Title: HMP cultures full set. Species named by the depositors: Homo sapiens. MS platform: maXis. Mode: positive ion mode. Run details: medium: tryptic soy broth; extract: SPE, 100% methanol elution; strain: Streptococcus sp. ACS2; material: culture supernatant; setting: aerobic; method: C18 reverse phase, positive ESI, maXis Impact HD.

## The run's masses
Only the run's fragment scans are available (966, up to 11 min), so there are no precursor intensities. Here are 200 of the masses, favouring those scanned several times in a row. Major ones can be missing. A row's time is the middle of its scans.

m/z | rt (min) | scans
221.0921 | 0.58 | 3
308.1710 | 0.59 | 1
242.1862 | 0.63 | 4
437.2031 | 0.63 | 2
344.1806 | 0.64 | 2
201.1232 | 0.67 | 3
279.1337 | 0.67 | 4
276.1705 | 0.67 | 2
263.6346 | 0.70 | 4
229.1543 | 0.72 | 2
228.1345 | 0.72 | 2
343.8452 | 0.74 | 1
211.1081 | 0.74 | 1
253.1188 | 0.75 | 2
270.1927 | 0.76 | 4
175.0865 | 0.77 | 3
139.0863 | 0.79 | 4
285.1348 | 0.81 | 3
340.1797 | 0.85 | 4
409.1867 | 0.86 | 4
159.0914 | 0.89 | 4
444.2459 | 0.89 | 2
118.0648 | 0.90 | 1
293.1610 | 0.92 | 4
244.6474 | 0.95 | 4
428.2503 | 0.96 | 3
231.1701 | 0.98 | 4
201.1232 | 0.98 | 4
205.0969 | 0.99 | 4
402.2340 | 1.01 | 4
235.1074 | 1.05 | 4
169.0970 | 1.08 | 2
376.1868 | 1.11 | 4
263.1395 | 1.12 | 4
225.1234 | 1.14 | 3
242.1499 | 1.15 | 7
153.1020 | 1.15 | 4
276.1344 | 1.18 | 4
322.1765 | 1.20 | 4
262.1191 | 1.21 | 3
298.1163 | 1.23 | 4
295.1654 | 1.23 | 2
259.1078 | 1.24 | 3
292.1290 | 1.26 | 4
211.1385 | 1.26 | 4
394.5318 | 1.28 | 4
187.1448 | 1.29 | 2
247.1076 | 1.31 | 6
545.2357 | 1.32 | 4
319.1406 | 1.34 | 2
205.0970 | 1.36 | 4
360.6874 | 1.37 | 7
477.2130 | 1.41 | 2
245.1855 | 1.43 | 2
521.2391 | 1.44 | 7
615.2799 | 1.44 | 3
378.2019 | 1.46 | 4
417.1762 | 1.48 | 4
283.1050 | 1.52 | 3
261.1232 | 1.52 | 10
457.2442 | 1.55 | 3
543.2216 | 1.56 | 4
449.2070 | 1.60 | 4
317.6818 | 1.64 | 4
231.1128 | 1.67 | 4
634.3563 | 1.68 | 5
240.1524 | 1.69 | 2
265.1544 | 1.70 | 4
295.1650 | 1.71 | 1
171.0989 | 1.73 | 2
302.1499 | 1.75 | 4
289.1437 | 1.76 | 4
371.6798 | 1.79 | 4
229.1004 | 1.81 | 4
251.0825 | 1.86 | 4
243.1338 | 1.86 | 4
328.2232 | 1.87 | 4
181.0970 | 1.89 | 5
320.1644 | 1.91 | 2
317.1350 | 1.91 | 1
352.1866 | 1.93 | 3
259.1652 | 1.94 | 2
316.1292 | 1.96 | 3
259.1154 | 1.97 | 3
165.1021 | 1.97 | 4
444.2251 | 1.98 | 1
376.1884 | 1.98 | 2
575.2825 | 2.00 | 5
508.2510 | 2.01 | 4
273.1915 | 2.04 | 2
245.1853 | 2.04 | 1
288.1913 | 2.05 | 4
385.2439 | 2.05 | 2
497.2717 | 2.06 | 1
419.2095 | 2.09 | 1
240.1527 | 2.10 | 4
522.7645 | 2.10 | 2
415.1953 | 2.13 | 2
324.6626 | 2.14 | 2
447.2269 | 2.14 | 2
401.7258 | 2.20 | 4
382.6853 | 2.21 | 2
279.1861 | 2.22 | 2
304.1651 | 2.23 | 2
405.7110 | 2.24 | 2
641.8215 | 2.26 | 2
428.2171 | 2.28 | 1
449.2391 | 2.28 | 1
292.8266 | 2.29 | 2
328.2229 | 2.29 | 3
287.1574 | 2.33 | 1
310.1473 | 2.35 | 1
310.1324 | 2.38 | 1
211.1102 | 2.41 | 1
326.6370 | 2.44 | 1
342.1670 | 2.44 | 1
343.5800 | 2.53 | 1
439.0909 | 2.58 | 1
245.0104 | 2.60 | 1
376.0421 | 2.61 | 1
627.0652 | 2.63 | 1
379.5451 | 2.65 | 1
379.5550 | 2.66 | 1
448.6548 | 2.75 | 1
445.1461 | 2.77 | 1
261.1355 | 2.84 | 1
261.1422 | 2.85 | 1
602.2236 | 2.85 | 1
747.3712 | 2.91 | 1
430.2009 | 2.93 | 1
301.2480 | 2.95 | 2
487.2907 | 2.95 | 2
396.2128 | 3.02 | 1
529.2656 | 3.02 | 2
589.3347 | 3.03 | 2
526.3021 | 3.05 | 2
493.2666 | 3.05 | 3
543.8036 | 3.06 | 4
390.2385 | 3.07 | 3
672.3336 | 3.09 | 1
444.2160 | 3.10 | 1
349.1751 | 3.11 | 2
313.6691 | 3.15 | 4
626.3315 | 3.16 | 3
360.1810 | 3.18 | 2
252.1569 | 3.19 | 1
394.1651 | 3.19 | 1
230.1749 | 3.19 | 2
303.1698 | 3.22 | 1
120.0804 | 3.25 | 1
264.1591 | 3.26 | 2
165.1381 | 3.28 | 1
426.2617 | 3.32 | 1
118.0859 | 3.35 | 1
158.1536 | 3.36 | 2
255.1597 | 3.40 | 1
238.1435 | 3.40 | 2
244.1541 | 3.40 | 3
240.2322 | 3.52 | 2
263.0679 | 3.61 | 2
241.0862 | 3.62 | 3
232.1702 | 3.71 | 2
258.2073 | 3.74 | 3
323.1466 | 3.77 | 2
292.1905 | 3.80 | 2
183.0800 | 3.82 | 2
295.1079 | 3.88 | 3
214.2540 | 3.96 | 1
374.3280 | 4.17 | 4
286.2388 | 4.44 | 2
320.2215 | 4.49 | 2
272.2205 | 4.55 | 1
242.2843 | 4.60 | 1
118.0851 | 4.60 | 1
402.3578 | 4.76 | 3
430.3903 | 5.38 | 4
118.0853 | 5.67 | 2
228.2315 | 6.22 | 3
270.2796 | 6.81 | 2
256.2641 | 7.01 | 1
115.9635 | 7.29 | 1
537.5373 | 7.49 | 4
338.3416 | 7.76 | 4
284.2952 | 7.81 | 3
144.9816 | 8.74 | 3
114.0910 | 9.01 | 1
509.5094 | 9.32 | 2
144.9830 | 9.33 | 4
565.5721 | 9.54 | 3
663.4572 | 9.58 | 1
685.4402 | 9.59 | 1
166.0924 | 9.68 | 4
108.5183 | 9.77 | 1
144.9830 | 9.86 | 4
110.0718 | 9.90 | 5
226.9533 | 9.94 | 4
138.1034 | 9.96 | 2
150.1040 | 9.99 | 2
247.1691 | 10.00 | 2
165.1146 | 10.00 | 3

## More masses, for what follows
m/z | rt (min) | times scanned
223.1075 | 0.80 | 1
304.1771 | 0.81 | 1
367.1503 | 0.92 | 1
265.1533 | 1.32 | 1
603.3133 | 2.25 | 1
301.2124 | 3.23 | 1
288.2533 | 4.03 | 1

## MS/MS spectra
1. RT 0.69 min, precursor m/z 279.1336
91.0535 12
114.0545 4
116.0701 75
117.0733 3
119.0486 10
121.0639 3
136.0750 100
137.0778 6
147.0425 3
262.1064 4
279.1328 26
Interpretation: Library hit: tyrosyl-proline; C14H18N2O4; [M+H]+; NC(Cc1ccc(O)cc1)C(=O)N1CCCC1C(=O)O.
Fragment ions: 279.1328: precursor | 262.1064: C14H16NO4+ | 136.0750: C8H10NO+ tyrosine immonium | 121.0639: C8H9O+ | 119.0486: C8H7O+ | 116.0701: C5H10NO2+ (piece *N1CCCC1C(=O)O) | 114.0545: C5H8NO2+ (piece *N1CCCC1C(=O)O) | 91.0535: C7H7+ benzyl/tropylium

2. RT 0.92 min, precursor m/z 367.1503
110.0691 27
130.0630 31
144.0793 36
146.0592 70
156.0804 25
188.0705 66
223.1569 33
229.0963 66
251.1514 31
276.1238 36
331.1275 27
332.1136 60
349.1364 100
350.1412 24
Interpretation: [M+H]+ of C17H22N2O7; best candidate, uncertain: 1-beta-D-Glucopyranosyl-L-tryptophan, NC(Cc1cn(C2OC(CO)C(O)C(O)C2O)c2ccccc12)C(=O)O. (p = 0.67).
Structure candidates for C17H22N2O7 [M+H]+, most likely first: 1-beta-D-Glucopyranosyl-L-tryptophan, NC(Cc1cn(C2OC(CO)C(O)C(O)C2O)c2ccccc12)C(=O)O 0.67 | Tryptophan 2-C-mannoside, NC(Cc1c(C2OC(CO)C(O)C(O)C2O)[nH]c2ccccc12)C(=O)O 0.09 | none of these 0.24
Fragment ions: 349.1364: C17H21N2O6+ | 332.1136: C17H18NO6+ | 331.1275: C17H19N2O5+ | 251.1514: C14H21NO3+• | 229.0963: C13H13N2O2+ | 223.1569: C13H21NO2+• | 188.0705: C11H10NO2+ | 156.0804: C11H10N+ | 146.0592: C9H8NO+

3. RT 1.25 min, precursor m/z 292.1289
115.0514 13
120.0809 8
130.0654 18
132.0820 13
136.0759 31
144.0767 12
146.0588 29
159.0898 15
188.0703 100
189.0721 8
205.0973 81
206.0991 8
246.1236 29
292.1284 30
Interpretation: Likely NC(CO)C(=O)NC(Cc1c[nH]c2ccccc12)C(=O)O or a close isomer (C14H17N3O4, [M+H]+). (p = 0.74).
Fragment ions: 292.1284: precursor | 246.1236: C13H16N3O2+ | 205.0973: C11H13N2O2+ | 188.0703: C11H10NO2+ | 146.0588: C9H8NO+ | 144.0767: C5H10N3O2+ | 136.0759: C8H10NO+ | 130.0654: C9H8N+ | 120.0809: C8H10N+

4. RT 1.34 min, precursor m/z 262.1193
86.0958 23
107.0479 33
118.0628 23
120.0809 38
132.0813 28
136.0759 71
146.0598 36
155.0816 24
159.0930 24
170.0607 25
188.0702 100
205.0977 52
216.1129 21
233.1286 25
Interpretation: [M+H]+ of C13H15N3O3; a weak lead is Glycyl-tryptophan, NCC(=O)NC(Cc1c[nH]c2ccccc12)C(=O)O or something close to it. (p = 0.64). Class: Carboxylic acids and derivatives.
Fragment ions: 216.1129: C12H14N3O+ | 205.0977: C11H13N2O2+ | 188.0702: C11H10NO2+ | 155.0816: C7H11N2O2+ | 146.0598: C9H8NO+ | 136.0759: C8H10NO+ | 132.0813: C9H10N+ | 120.0809: C8H10N+ | 107.0479: C7H7O+ | 86.0958: C5H12N+

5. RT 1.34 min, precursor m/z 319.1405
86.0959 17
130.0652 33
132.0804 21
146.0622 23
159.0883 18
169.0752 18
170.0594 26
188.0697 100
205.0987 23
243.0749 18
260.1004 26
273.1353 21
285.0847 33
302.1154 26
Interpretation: Likely Asn-Trp, NC(=O)CC(N)C(=O)NC(Cc1c[nH]c2ccccc12)C(=O)O or a close isomer (C15H18N4O4, [M+H]+). (p = 0.70).
Fragment ions: 273.1353: C14H17N4O2+ | 243.0749: C13H11N2O3+ | 188.0697: C11H10NO2+ | 170.0594: C11H8NO+ | 169.0752: C11H9N2+ | 132.0804: C9H10N+ | 130.0652: C9H8N+ | 86.0959: C5H12N+

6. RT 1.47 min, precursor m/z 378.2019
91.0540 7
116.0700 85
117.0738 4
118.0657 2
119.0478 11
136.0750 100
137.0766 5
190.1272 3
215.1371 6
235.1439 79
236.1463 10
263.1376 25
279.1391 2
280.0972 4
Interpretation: Likely Tyr-Val-Pro, CC(C)C(NC(=O)C(N)Cc1ccc(O)cc1)C(=O)N1CCCC1C(=O)O or a close isomer (C19H27N3O5, [M+H]+). (p = 0.78). Class: Carboxylic acids and derivatives.
Fragment ions: 263.1376: C14H19N2O3+ | 235.1439: C13H19N2O2+ | 215.1371: C10H19N2O3+ | 136.0750: C8H10NO+ | 116.0700: C5H10NO2+ | 91.0540: C7H7+

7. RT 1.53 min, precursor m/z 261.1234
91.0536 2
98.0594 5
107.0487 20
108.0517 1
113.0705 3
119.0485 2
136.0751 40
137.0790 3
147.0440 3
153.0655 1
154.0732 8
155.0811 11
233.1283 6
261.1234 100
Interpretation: [M+H]+ of cyclo(tyrosyl-prolyl) (C14H16N2O3); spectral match. C1(Cc2ccc(O)cc2)N=C(O)C2CCCN2C1=O.
Fragment ions: 261.1234: precursor | 233.1283: C13H17N2O2+ | 155.0811: C7H11N2O2+ (piece *C1N=C(O)C2CCCN2C1=O) | 154.0732: C7H10N2O2+• | 153.0655: C7H9N2O2+ (piece *C1N=C(O)C2CCCN2C1=O) | 147.0440: C9H7O2+ | 136.0751: C8H10NO+ tyrosine immonium | 119.0485: C8H7O+ | 113.0705: C5H9N2O+ | 107.0487: C7H7O+ hydroxybenzyl | 98.0594: C5H8NO+ | 91.0536: C7H7+ benzyl/tropylium

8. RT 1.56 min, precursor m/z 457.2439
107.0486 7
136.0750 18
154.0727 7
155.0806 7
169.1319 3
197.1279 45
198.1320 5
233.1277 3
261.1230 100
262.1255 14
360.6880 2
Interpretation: [M+H]+ of C24H32N4O5; a weak lead is Mabetailiamide, CC(C)C1NC(=O)C2CCCN2C(=O)C(Cc2ccc(O)cc2)NC(=O)C2CCCN2C1=O or something close to it. (p = 0.60).
Fragment ions: 261.1230: C14H17N2O3+ | 197.1279: C10H17N2O2+ | 155.0806: C7H11N2O2+ | 136.0750: C8H10NO+ | 107.0486: C7H7O+

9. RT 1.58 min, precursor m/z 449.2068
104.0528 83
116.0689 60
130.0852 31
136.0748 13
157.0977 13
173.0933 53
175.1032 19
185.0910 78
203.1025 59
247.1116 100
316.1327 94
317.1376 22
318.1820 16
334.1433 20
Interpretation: Likely CSCCC(NC(=O)C(NC(=O)C(N)C(C)O)C(C)O)C(=O)N1CCCC1C(=O)O or a close isomer (C18H32N4O7S, [M+H]+). (p = 0.76).
Fragment ions: 247.1116: C10H19N2O3S+ | 203.1025: C8H15N2O4+ | 185.0910: C8H13N2O3+ | 173.0933: C10H11N3+• | 136.0748: C8H10NO+ | 130.0852: C6H12NO2+ | 104.0528: C4H10NS+

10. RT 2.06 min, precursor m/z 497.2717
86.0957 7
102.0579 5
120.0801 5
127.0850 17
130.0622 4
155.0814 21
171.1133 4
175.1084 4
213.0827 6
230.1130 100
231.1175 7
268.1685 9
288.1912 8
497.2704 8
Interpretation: [M+H]+ of C22H36N6O7; a weak lead is CCC(C)C(NC(=O)C1CCCN1C(=O)CN)C(=O)N1CCCC1C(=O)NC(CC(N)=O)C(=O)O or something close to it. (p = 0.52).
Fragment ions: 497.2704: precursor | 288.1912: C13H26N3O4+ | 268.1685: C18H22NO+ | 230.1130: C9H16N3O4+ | 213.0827: C4H13N4O6+ | 155.0814: C7H11N2O2+ | 120.0801: C8H10N+ | 86.0957: C5H12N+

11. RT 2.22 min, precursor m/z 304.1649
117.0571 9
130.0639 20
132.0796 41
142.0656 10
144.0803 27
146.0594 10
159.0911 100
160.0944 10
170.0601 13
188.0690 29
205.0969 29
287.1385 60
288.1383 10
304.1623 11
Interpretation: [M+H]+ of C16H21N3O3; a weak lead is tryptophylvaline, CC(C)C(NC(=O)C(N)Cc1c[nH]c2ccccc12)C(=O)O or something close to it. (p = 0.57).
Fragment ions: 304.1623: precursor | 287.1385: C16H19N2O3+ | 205.0969: C11H13N2O2+ | 188.0690: C11H10NO2+ | 170.0601: C11H8NO+ | 159.0911: C10H11N2+ | 146.0594: C9H8NO+ | 144.0803: C10H10N+ | 142.0656: C10H8N+ | 132.0796: C9H10N+ | 130.0639: C9H8N+

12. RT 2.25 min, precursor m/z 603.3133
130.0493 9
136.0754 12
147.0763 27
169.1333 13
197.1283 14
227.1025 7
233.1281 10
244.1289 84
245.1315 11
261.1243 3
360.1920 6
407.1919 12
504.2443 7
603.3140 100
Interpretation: Likely CC(C)C(N)C(=O)N1CCCC1C(=O)NC(Cc1ccc(O)cc1)C(=O)N1CCCC1C(=O)NC(CCC(N)=O)C(=O)O or a close isomer (C29H42N6O8, [M+H]+). (p = 0.78).
Fragment ions: 603.3140: precursor | 504.2443: C24H34N5O7+ | 407.1919: C19H27N4O6+ | 244.1289: C10H18N3O4+ | 233.1281: C13H17N2O2+ | 197.1283: C10H17N2O2+ | 169.1333: C9H17N2O+ | 147.0763: C5H11N2O3+ | 136.0754: C8H10NO+ | 130.0493: C5H8NO3+

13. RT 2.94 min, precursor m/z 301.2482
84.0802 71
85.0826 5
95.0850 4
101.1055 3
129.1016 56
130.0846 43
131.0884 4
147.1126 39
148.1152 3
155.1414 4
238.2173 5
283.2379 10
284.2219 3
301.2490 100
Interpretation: [M+H]+ of C16H32N2O3; best candidate, uncertain: Lys-C10:0, CCCCCCCCCC(=O)NC(CCCCN)C(=O)O. (p = 0.65).
Structure candidates for C16H32N2O3 [M+H]+, most likely first: Lys-C10:0, CCCCCCCCCC(=O)NC(CCCCN)C(=O)O 0.65 | none of these 0.35
Fragment ions: 301.2490: precursor | 284.2219: C16H30NO3+ | 283.2379: C16H31N2O2+ | 147.1126: C6H15N2O2+ | 129.1016: C6H13N2O+ | 95.0850: C7H11+ | 84.0802: C5H10N+

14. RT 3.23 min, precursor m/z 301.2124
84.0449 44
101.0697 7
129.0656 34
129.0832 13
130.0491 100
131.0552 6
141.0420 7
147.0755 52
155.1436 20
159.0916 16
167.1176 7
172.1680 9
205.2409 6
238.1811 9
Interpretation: [M+H]+ of C15H28N2O4; best candidate, uncertain: Gln-C10:0, CCCCCCCCCC(=O)NC(CCC(N)=O)C(=O)O. (p = 0.61).
Structure candidates for C15H28N2O4 [M+H]+, most likely first: Gln-C10:0, CCCCCCCCCC(=O)NC(CCC(N)=O)C(=O)O 0.61 | 2-amino-5-(decanoylamino)-5-oxopentanoic acid, CCCCCCCCCC(=O)NC(=O)CCC(N)C(=O)O 0.04 | none of these 0.35
Fragment ions: 167.1176: C9H15N2O+ | 159.0916: C10H11N2+ | 155.1436: C10H19O+ | 147.0755: C5H11N2O3+ | 130.0491: C5H8NO3+ | 129.0656: C5H9N2O2+ | 101.0697: C4H9N2O+ | 84.0449: C4H6NO+

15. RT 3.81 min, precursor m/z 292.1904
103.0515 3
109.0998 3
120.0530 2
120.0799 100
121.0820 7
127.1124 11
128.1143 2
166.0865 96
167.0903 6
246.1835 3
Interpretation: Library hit: Phe-C8:0; C17H25NO3; [M+H]+; CCCCCCCC(=O)NC(Cc1ccccc1)C(=O)O.
Fragment ions: 246.1835: C16H24NO+ | 166.0865: C9H12NO2+ (piece *NC(Cc1ccccc1)C(=O)O) | 120.0799: C8H10N+ phenylalanine immonium

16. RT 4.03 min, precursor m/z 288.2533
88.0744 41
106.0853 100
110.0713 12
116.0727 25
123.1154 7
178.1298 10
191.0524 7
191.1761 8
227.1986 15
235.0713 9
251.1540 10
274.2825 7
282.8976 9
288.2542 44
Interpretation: [M+H]+ of C16H33NO3; a weak lead is Lauryl diethanolamide, CCCCCCCCCCCC(=O)N(CCO)CCO or something close to it. (p = 0.58).
Fragment ions: 288.2542: precursor | 227.1986: C14H27O2+ | 106.0853: C4H12NO2+ | 88.0744: C4H10NO+

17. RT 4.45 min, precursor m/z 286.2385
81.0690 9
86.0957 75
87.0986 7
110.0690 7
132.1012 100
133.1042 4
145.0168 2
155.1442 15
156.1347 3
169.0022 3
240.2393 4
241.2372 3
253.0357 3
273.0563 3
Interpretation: [M+H]+ of C16H31NO3; a weak lead is Leu-C10:0, CCCCCCCCCC(=O)NC(CC(C)C)C(=O)O or something close to it. This scan alone may not settle the call. (p = 0.60).
Structure candidates for C16H31NO3 [M+H]+, most likely first: Leu-C10:0, CCCCCCCCCC(=O)NC(CC(C)C)C(=O)O 0.39 | 2-(decanoylamino)hexanoic acid, CCCCCCCCCC(=O)NC(CCCC)C(=O)O 0.06 | 2-(decanoylamino)-3-methylpentanoic acid, CCCCCCCCCC(=O)NC(C(=O)O)C(C)CC (in silico) 0.04 | none of these 0.51
Fragment ions: 132.1012: C6H14NO2+ | 86.0957: C5H12N+ | 81.0690: C6H9+

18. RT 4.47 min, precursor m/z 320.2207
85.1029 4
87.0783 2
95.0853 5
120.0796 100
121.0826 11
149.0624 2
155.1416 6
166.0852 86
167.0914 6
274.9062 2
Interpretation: Putatively Phe-C10:0 (C19H29NO3, [M+H]+): CCCCCCCCCC(=O)NC(Cc1ccccc1)C(=O)O.
Fragment ions: 166.0852: C9H12NO2+ (piece *NC(Cc1ccccc1)C(=O)O) | 155.1416: C10H19O+ (piece *C(=O)CCCCCCCCC) | 120.0796: C8H10N+ phenylalanine immonium | 95.0853: C7H11+

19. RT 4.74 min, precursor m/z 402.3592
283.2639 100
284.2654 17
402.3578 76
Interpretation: Likely 2-hexadecanoyloxyethyl-bis(2-hydroxyethyl)-methylazanium, CCCCCCCCCCCCCCCC(=O)OCC[N+](C)(CCO)CCO or a close isomer (C23H48NO4, [M]+). (p = 0.70).
Fragment ions: 402.3578: precursor | 283.2639: C18H35O2+

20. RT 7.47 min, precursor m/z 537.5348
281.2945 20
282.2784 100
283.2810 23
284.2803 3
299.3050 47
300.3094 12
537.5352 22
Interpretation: [M+H]+ of C34H68N2O2; a weak lead is N-[2-(hexadecanoylamino)ethyl]hexadecanamide, CCCCCCCCCCCCCCCC(=O)NCCNC(=O)CCCCCCCCCCCCCCC or something close to it. (p = 0.67).
Fragment ions: 537.5352: precursor | 299.3050: C18H39N2O+ | 282.2784: C18H36NO+ | 281.2945: C18H37N2+

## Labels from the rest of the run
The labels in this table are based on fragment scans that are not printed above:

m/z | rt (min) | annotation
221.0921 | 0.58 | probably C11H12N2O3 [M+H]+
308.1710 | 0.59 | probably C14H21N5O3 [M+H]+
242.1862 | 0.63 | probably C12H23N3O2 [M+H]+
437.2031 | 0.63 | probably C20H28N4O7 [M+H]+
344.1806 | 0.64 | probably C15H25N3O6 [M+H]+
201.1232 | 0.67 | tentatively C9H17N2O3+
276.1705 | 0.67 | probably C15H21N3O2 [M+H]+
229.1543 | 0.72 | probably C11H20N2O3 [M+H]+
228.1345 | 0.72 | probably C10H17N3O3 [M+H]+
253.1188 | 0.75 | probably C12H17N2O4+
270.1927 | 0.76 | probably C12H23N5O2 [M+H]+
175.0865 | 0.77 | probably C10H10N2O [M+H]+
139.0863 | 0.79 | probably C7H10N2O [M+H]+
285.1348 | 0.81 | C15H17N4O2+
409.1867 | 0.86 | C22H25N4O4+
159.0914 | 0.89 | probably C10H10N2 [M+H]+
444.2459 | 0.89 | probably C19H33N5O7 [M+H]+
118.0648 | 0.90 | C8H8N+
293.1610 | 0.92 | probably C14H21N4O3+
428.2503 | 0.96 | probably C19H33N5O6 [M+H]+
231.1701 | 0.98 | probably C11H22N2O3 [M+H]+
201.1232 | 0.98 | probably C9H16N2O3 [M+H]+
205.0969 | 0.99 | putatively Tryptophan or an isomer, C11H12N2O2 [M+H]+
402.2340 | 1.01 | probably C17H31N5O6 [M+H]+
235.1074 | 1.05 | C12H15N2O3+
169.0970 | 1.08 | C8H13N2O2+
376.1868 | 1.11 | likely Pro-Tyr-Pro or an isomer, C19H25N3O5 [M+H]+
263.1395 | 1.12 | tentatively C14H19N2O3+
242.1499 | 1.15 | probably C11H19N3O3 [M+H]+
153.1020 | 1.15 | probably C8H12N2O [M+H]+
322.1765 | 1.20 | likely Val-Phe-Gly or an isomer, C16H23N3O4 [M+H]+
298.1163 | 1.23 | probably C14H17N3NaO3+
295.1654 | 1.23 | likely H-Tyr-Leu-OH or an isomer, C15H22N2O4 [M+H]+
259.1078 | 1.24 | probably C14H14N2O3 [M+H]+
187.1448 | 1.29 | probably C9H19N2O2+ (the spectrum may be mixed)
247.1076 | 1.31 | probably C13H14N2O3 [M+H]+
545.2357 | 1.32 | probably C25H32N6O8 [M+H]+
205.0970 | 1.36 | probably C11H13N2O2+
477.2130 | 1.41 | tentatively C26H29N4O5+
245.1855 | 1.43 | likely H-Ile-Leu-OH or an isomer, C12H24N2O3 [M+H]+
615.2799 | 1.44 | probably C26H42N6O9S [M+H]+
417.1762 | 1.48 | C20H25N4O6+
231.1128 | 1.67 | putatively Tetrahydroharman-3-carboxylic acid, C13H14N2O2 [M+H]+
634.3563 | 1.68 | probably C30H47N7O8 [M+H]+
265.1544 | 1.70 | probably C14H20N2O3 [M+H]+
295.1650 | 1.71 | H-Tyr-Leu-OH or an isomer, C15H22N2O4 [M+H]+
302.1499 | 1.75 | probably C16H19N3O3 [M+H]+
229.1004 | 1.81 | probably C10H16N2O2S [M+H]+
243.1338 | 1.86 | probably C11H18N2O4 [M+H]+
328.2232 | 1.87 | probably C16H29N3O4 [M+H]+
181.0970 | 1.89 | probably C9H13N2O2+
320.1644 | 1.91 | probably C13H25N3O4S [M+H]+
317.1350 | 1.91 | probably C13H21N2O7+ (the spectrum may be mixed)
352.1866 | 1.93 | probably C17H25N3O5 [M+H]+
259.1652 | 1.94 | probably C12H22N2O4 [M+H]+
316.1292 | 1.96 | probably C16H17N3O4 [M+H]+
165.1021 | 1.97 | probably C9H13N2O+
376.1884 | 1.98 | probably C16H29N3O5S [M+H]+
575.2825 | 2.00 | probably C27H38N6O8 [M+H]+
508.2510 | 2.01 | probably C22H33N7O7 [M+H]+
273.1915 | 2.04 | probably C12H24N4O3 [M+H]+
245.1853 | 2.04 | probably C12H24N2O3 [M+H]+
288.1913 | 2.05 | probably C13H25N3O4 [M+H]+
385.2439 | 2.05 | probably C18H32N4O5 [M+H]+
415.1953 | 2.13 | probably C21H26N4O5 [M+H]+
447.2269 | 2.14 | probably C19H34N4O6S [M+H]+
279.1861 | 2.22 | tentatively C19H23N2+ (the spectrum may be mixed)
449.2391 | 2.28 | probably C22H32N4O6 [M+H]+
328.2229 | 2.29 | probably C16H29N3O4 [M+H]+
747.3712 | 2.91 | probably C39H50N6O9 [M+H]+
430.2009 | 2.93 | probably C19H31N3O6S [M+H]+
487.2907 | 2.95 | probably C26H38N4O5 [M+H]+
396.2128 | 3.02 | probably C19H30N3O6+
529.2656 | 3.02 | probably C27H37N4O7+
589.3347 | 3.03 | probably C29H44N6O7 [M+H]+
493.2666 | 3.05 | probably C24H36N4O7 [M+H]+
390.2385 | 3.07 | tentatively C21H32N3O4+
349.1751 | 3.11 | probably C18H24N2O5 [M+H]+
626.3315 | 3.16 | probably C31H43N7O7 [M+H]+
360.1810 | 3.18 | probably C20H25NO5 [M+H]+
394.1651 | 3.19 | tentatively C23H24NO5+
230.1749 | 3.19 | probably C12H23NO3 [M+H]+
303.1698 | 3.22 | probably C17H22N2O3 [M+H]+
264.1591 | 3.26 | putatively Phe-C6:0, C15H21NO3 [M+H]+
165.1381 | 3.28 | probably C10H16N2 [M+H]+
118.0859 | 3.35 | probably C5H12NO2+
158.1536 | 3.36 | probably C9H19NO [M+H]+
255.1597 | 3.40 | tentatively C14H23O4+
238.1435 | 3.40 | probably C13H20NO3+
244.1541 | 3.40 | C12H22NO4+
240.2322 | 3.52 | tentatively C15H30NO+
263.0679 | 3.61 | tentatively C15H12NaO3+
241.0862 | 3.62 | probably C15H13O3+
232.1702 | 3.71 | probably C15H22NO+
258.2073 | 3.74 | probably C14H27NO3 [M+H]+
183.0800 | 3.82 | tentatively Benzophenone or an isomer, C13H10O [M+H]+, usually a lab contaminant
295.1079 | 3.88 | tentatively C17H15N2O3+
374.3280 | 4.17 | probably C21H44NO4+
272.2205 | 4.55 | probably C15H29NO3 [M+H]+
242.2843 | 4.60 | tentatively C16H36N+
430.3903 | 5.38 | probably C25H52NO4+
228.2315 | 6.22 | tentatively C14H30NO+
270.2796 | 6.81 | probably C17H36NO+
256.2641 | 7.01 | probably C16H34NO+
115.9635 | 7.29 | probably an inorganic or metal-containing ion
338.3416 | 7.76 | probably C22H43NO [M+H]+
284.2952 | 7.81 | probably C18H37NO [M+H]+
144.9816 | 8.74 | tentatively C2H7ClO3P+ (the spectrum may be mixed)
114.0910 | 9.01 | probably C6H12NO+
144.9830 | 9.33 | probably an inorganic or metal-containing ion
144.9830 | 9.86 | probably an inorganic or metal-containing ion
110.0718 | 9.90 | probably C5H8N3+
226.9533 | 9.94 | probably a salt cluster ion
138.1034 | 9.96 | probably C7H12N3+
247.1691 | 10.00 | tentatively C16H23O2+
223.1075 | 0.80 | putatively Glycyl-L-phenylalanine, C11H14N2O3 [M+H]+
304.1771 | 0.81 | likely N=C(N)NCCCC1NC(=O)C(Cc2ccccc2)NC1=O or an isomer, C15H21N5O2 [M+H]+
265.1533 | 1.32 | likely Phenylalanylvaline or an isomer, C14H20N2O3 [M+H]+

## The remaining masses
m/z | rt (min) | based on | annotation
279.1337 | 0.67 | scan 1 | putatively tyrosyl-proline, C14H18N2O4 [M+H]+
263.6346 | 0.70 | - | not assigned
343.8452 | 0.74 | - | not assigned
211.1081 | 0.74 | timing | probably [M+H-NH3]+ of the molecule that gives 228.1345 (C10H17N3O3)
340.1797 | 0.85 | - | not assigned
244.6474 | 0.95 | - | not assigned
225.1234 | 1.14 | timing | probably [M+H-NH3]+ of the molecule that gives 242.1499 (C11H19N3O3)
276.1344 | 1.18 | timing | probably [M+NH4]+ of the molecule that gives 259.1078 (C14H14N2O3)
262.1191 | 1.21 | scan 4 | tentatively Glycyl-tryptophan or an isomer, C13H15N3O3 [M+H]+
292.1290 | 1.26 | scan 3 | likely NC(CO)C(=O)NC(Cc1c[nH]c2ccccc12)C(=O)O or an isomer, C14H17N3O4 [M+H]+
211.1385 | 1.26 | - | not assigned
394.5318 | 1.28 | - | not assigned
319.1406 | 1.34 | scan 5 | likely Asn-Trp or an isomer, C15H18N4O4 [M+H]+
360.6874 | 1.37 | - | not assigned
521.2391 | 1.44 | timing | probably [2M+H]+ of the molecule that gives 261.1232 (putatively cyclo(tyrosyl-prolyl))
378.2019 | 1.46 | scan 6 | likely Tyr-Val-Pro or an isomer, C19H27N3O5 [M+H]+
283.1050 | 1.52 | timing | probably [M+Na]+ of the molecule that gives 261.1232 (putatively cyclo(tyrosyl-prolyl))
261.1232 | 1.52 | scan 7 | putatively cyclo(tyrosyl-prolyl), C14H16N2O3 [M+H]+
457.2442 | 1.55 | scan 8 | tentatively Mabetailiamide or an isomer, C24H32N4O5 [M+H]+
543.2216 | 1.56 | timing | probably [2M+Na]+ of the molecule that gives 261.1232 (putatively cyclo(tyrosyl-prolyl))
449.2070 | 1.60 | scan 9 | likely CSCCC(NC(=O)C(NC(=O)C(N)C(C)O)C(C)O)C(=O)N1CCCC1C(=O)O or an isomer, C18H32N4O7S [M+H]+
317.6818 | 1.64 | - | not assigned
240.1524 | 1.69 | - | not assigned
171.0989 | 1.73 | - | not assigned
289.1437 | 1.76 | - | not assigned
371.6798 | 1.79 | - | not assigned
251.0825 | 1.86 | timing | probably [M+Na]+ of the molecule that gives 229.1004 (C10H16N2O2S)
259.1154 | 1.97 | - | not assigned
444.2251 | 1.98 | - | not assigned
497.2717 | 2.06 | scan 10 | tentatively CCC(C)C(NC(=O)C1CCCN1C(=O)CN)C(=O)N1CCCC1C(=O)NC(CC(N)=O)C(=O)O or an isomer, C22H36N6O7 [M+H]+
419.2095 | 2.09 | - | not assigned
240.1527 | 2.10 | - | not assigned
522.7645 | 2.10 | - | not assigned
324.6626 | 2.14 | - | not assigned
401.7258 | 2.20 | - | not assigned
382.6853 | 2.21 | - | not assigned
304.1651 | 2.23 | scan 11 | tentatively tryptophylvaline or an isomer, C16H21N3O3 [M+H]+
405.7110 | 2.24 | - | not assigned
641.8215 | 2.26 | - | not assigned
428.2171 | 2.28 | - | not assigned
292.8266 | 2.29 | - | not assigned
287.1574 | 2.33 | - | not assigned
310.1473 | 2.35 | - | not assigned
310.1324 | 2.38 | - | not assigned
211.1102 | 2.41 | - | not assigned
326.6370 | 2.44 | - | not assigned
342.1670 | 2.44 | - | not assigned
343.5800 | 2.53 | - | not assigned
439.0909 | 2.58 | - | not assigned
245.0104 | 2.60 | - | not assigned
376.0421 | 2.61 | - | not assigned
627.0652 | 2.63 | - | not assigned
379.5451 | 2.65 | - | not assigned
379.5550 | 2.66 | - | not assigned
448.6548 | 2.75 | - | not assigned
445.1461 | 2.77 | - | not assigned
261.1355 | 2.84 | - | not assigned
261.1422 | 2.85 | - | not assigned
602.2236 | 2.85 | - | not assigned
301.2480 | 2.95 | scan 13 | tentatively Lys-C10:0, C16H32N2O3 [M+H]+
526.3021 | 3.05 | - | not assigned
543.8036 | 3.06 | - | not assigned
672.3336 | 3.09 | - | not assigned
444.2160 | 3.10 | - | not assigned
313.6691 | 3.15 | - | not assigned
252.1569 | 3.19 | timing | probably [M+Na]+ of the molecule that gives 230.1749 (C12H23NO3)
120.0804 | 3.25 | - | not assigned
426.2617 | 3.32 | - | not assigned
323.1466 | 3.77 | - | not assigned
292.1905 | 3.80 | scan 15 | putatively Phe-C8:0, C17H25NO3 [M+H]+
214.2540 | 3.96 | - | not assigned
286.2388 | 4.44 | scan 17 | tentatively Leu-C10:0 or an isomer, C16H31NO3 [M+H]+
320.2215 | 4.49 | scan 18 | putatively Phe-C10:0, C19H29NO3 [M+H]+
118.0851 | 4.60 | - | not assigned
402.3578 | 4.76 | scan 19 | likely 2-hexadecanoyloxyethyl-bis(2-hydroxyethyl)-methylazanium or an isomer, C23H48NO4 [M]+, usually a lab contaminant
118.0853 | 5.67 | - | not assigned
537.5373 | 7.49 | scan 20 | tentatively N-[2-(hexadecanoylamino)ethyl]hexadecanamide or an isomer, C34H68N2O2 [M+H]+, usually a lab contaminant
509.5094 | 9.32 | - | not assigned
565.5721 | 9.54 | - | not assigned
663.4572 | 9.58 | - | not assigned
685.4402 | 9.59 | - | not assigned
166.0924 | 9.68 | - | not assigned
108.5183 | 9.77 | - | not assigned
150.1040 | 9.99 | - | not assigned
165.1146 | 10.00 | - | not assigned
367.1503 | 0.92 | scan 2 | tentatively 1-beta-D-Glucopyranosyl-L-tryptophan, C17H22N2O7 [M+H]+
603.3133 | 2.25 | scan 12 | likely CC(C)C(N)C(=O)N1CCCC1C(=O)NC(Cc1ccc(O)cc1)C(=O)N1CCCC1C(=O)NC(CCC(N)=O)C(=O)O or an isomer, C29H42N6O8 [M+H]+
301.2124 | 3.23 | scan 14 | tentatively Gln-C10:0, C15H28N2O4 [M+H]+
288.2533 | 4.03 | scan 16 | tentatively Lauryl diethanolamide or an isomer, C16H33NO3 [M+H]+, usually a lab contaminant

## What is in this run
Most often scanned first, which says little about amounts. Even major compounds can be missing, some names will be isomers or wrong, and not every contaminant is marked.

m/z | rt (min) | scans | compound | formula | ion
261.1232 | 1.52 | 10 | putatively cyclo(tyrosyl-prolyl) | C14H16N2O3 | [M+H]+
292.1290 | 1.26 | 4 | likely NC(CO)C(=O)NC(Cc1c[nH]c2ccccc12)C(=O)O or an isomer | C14H17N3O4 | [M+H]+
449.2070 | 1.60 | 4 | likely CSCCC(NC(=O)C(NC(=O)C(N)C(C)O)C(C)O)C(=O)N1CCCC1C(=O)O or an isomer | C18H32N4O7S | [M+H]+
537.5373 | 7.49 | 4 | tentatively N-[2-(hexadecanoylamino)ethyl]hexadecanamide or an isomer, usually a lab contaminant | C34H68N2O2 | [M+H]+
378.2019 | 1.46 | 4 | likely Tyr-Val-Pro or an isomer | C19H27N3O5 | [M+H]+
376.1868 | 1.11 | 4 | likely Pro-Tyr-Pro or an isomer | C19H25N3O5 | [M+H]+
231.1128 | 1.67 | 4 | putatively Tetrahydroharman-3-carboxylic acid | C13H14N2O2 | [M+H]+
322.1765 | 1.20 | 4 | likely Val-Phe-Gly or an isomer | C16H23N3O4 | [M+H]+
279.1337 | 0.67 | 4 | putatively tyrosyl-proline | C14H18N2O4 | [M+H]+
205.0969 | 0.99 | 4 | putatively Tryptophan or an isomer | C11H12N2O2 | [M+H]+
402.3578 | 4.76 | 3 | likely 2-hexadecanoyloxyethyl-bis(2-hydroxyethyl)-methylazanium or an isomer, usually a lab contaminant | C23H48NO4 | [M]+
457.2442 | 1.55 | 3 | tentatively Mabetailiamide or an isomer | C24H32N4O5 | [M+H]+
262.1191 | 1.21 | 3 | tentatively Glycyl-tryptophan or an isomer | C13H15N3O3 | [M+H]+
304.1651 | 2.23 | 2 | tentatively tryptophylvaline or an isomer | C16H21N3O3 | [M+H]+
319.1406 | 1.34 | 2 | likely Asn-Trp or an isomer | C15H18N4O4 | [M+H]+
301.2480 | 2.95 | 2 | tentatively Lys-C10:0 | C16H32N2O3 | [M+H]+
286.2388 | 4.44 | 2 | tentatively Leu-C10:0 or an isomer | C16H31NO3 | [M+H]+
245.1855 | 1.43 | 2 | likely H-Ile-Leu-OH or an isomer | C12H24N2O3 | [M+H]+
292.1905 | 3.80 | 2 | putatively Phe-C8:0 | C17H25NO3 | [M+H]+
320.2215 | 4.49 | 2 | putatively Phe-C10:0 | C19H29NO3 | [M+H]+
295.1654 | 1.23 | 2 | likely H-Tyr-Leu-OH or an isomer | C15H22N2O4 | [M+H]+
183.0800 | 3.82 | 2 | tentatively Benzophenone or an isomer, usually a lab contaminant | C13H10O | [M+H]+
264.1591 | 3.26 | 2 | putatively Phe-C6:0 | C15H21NO3 | [M+H]+
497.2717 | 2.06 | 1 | tentatively CCC(C)C(NC(=O)C1CCCN1C(=O)CN)C(=O)N1CCCC1C(=O)NC(CC(N)=O)C(=O)O or an isomer | C22H36N6O7 | [M+H]+
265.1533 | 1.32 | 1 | likely Phenylalanylvaline or an isomer | C14H20N2O3 | [M+H]+
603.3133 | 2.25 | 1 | likely CC(C)C(N)C(=O)N1CCCC1C(=O)NC(Cc1ccc(O)cc1)C(=O)N1CCCC1C(=O)NC(CCC(N)=O)C(=O)O or an isomer | C29H42N6O8 | [M+H]+
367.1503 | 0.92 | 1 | tentatively 1-beta-D-Glucopyranosyl-L-tryptophan | C17H22N2O7 | [M+H]+
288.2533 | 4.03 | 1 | tentatively Lauryl diethanolamide or an isomer, usually a lab contaminant | C16H33NO3 | [M+H]+
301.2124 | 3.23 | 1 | tentatively Gln-C10:0 | C15H28N2O4 | [M+H]+
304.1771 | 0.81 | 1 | likely N=C(N)NCCCC1NC(=O)C(Cc2ccccc2)NC1=O or an isomer | C15H21N5O2 | [M+H]+
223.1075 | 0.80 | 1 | putatively Glycyl-L-phenylalanine | C11H14N2O3 | [M+H]+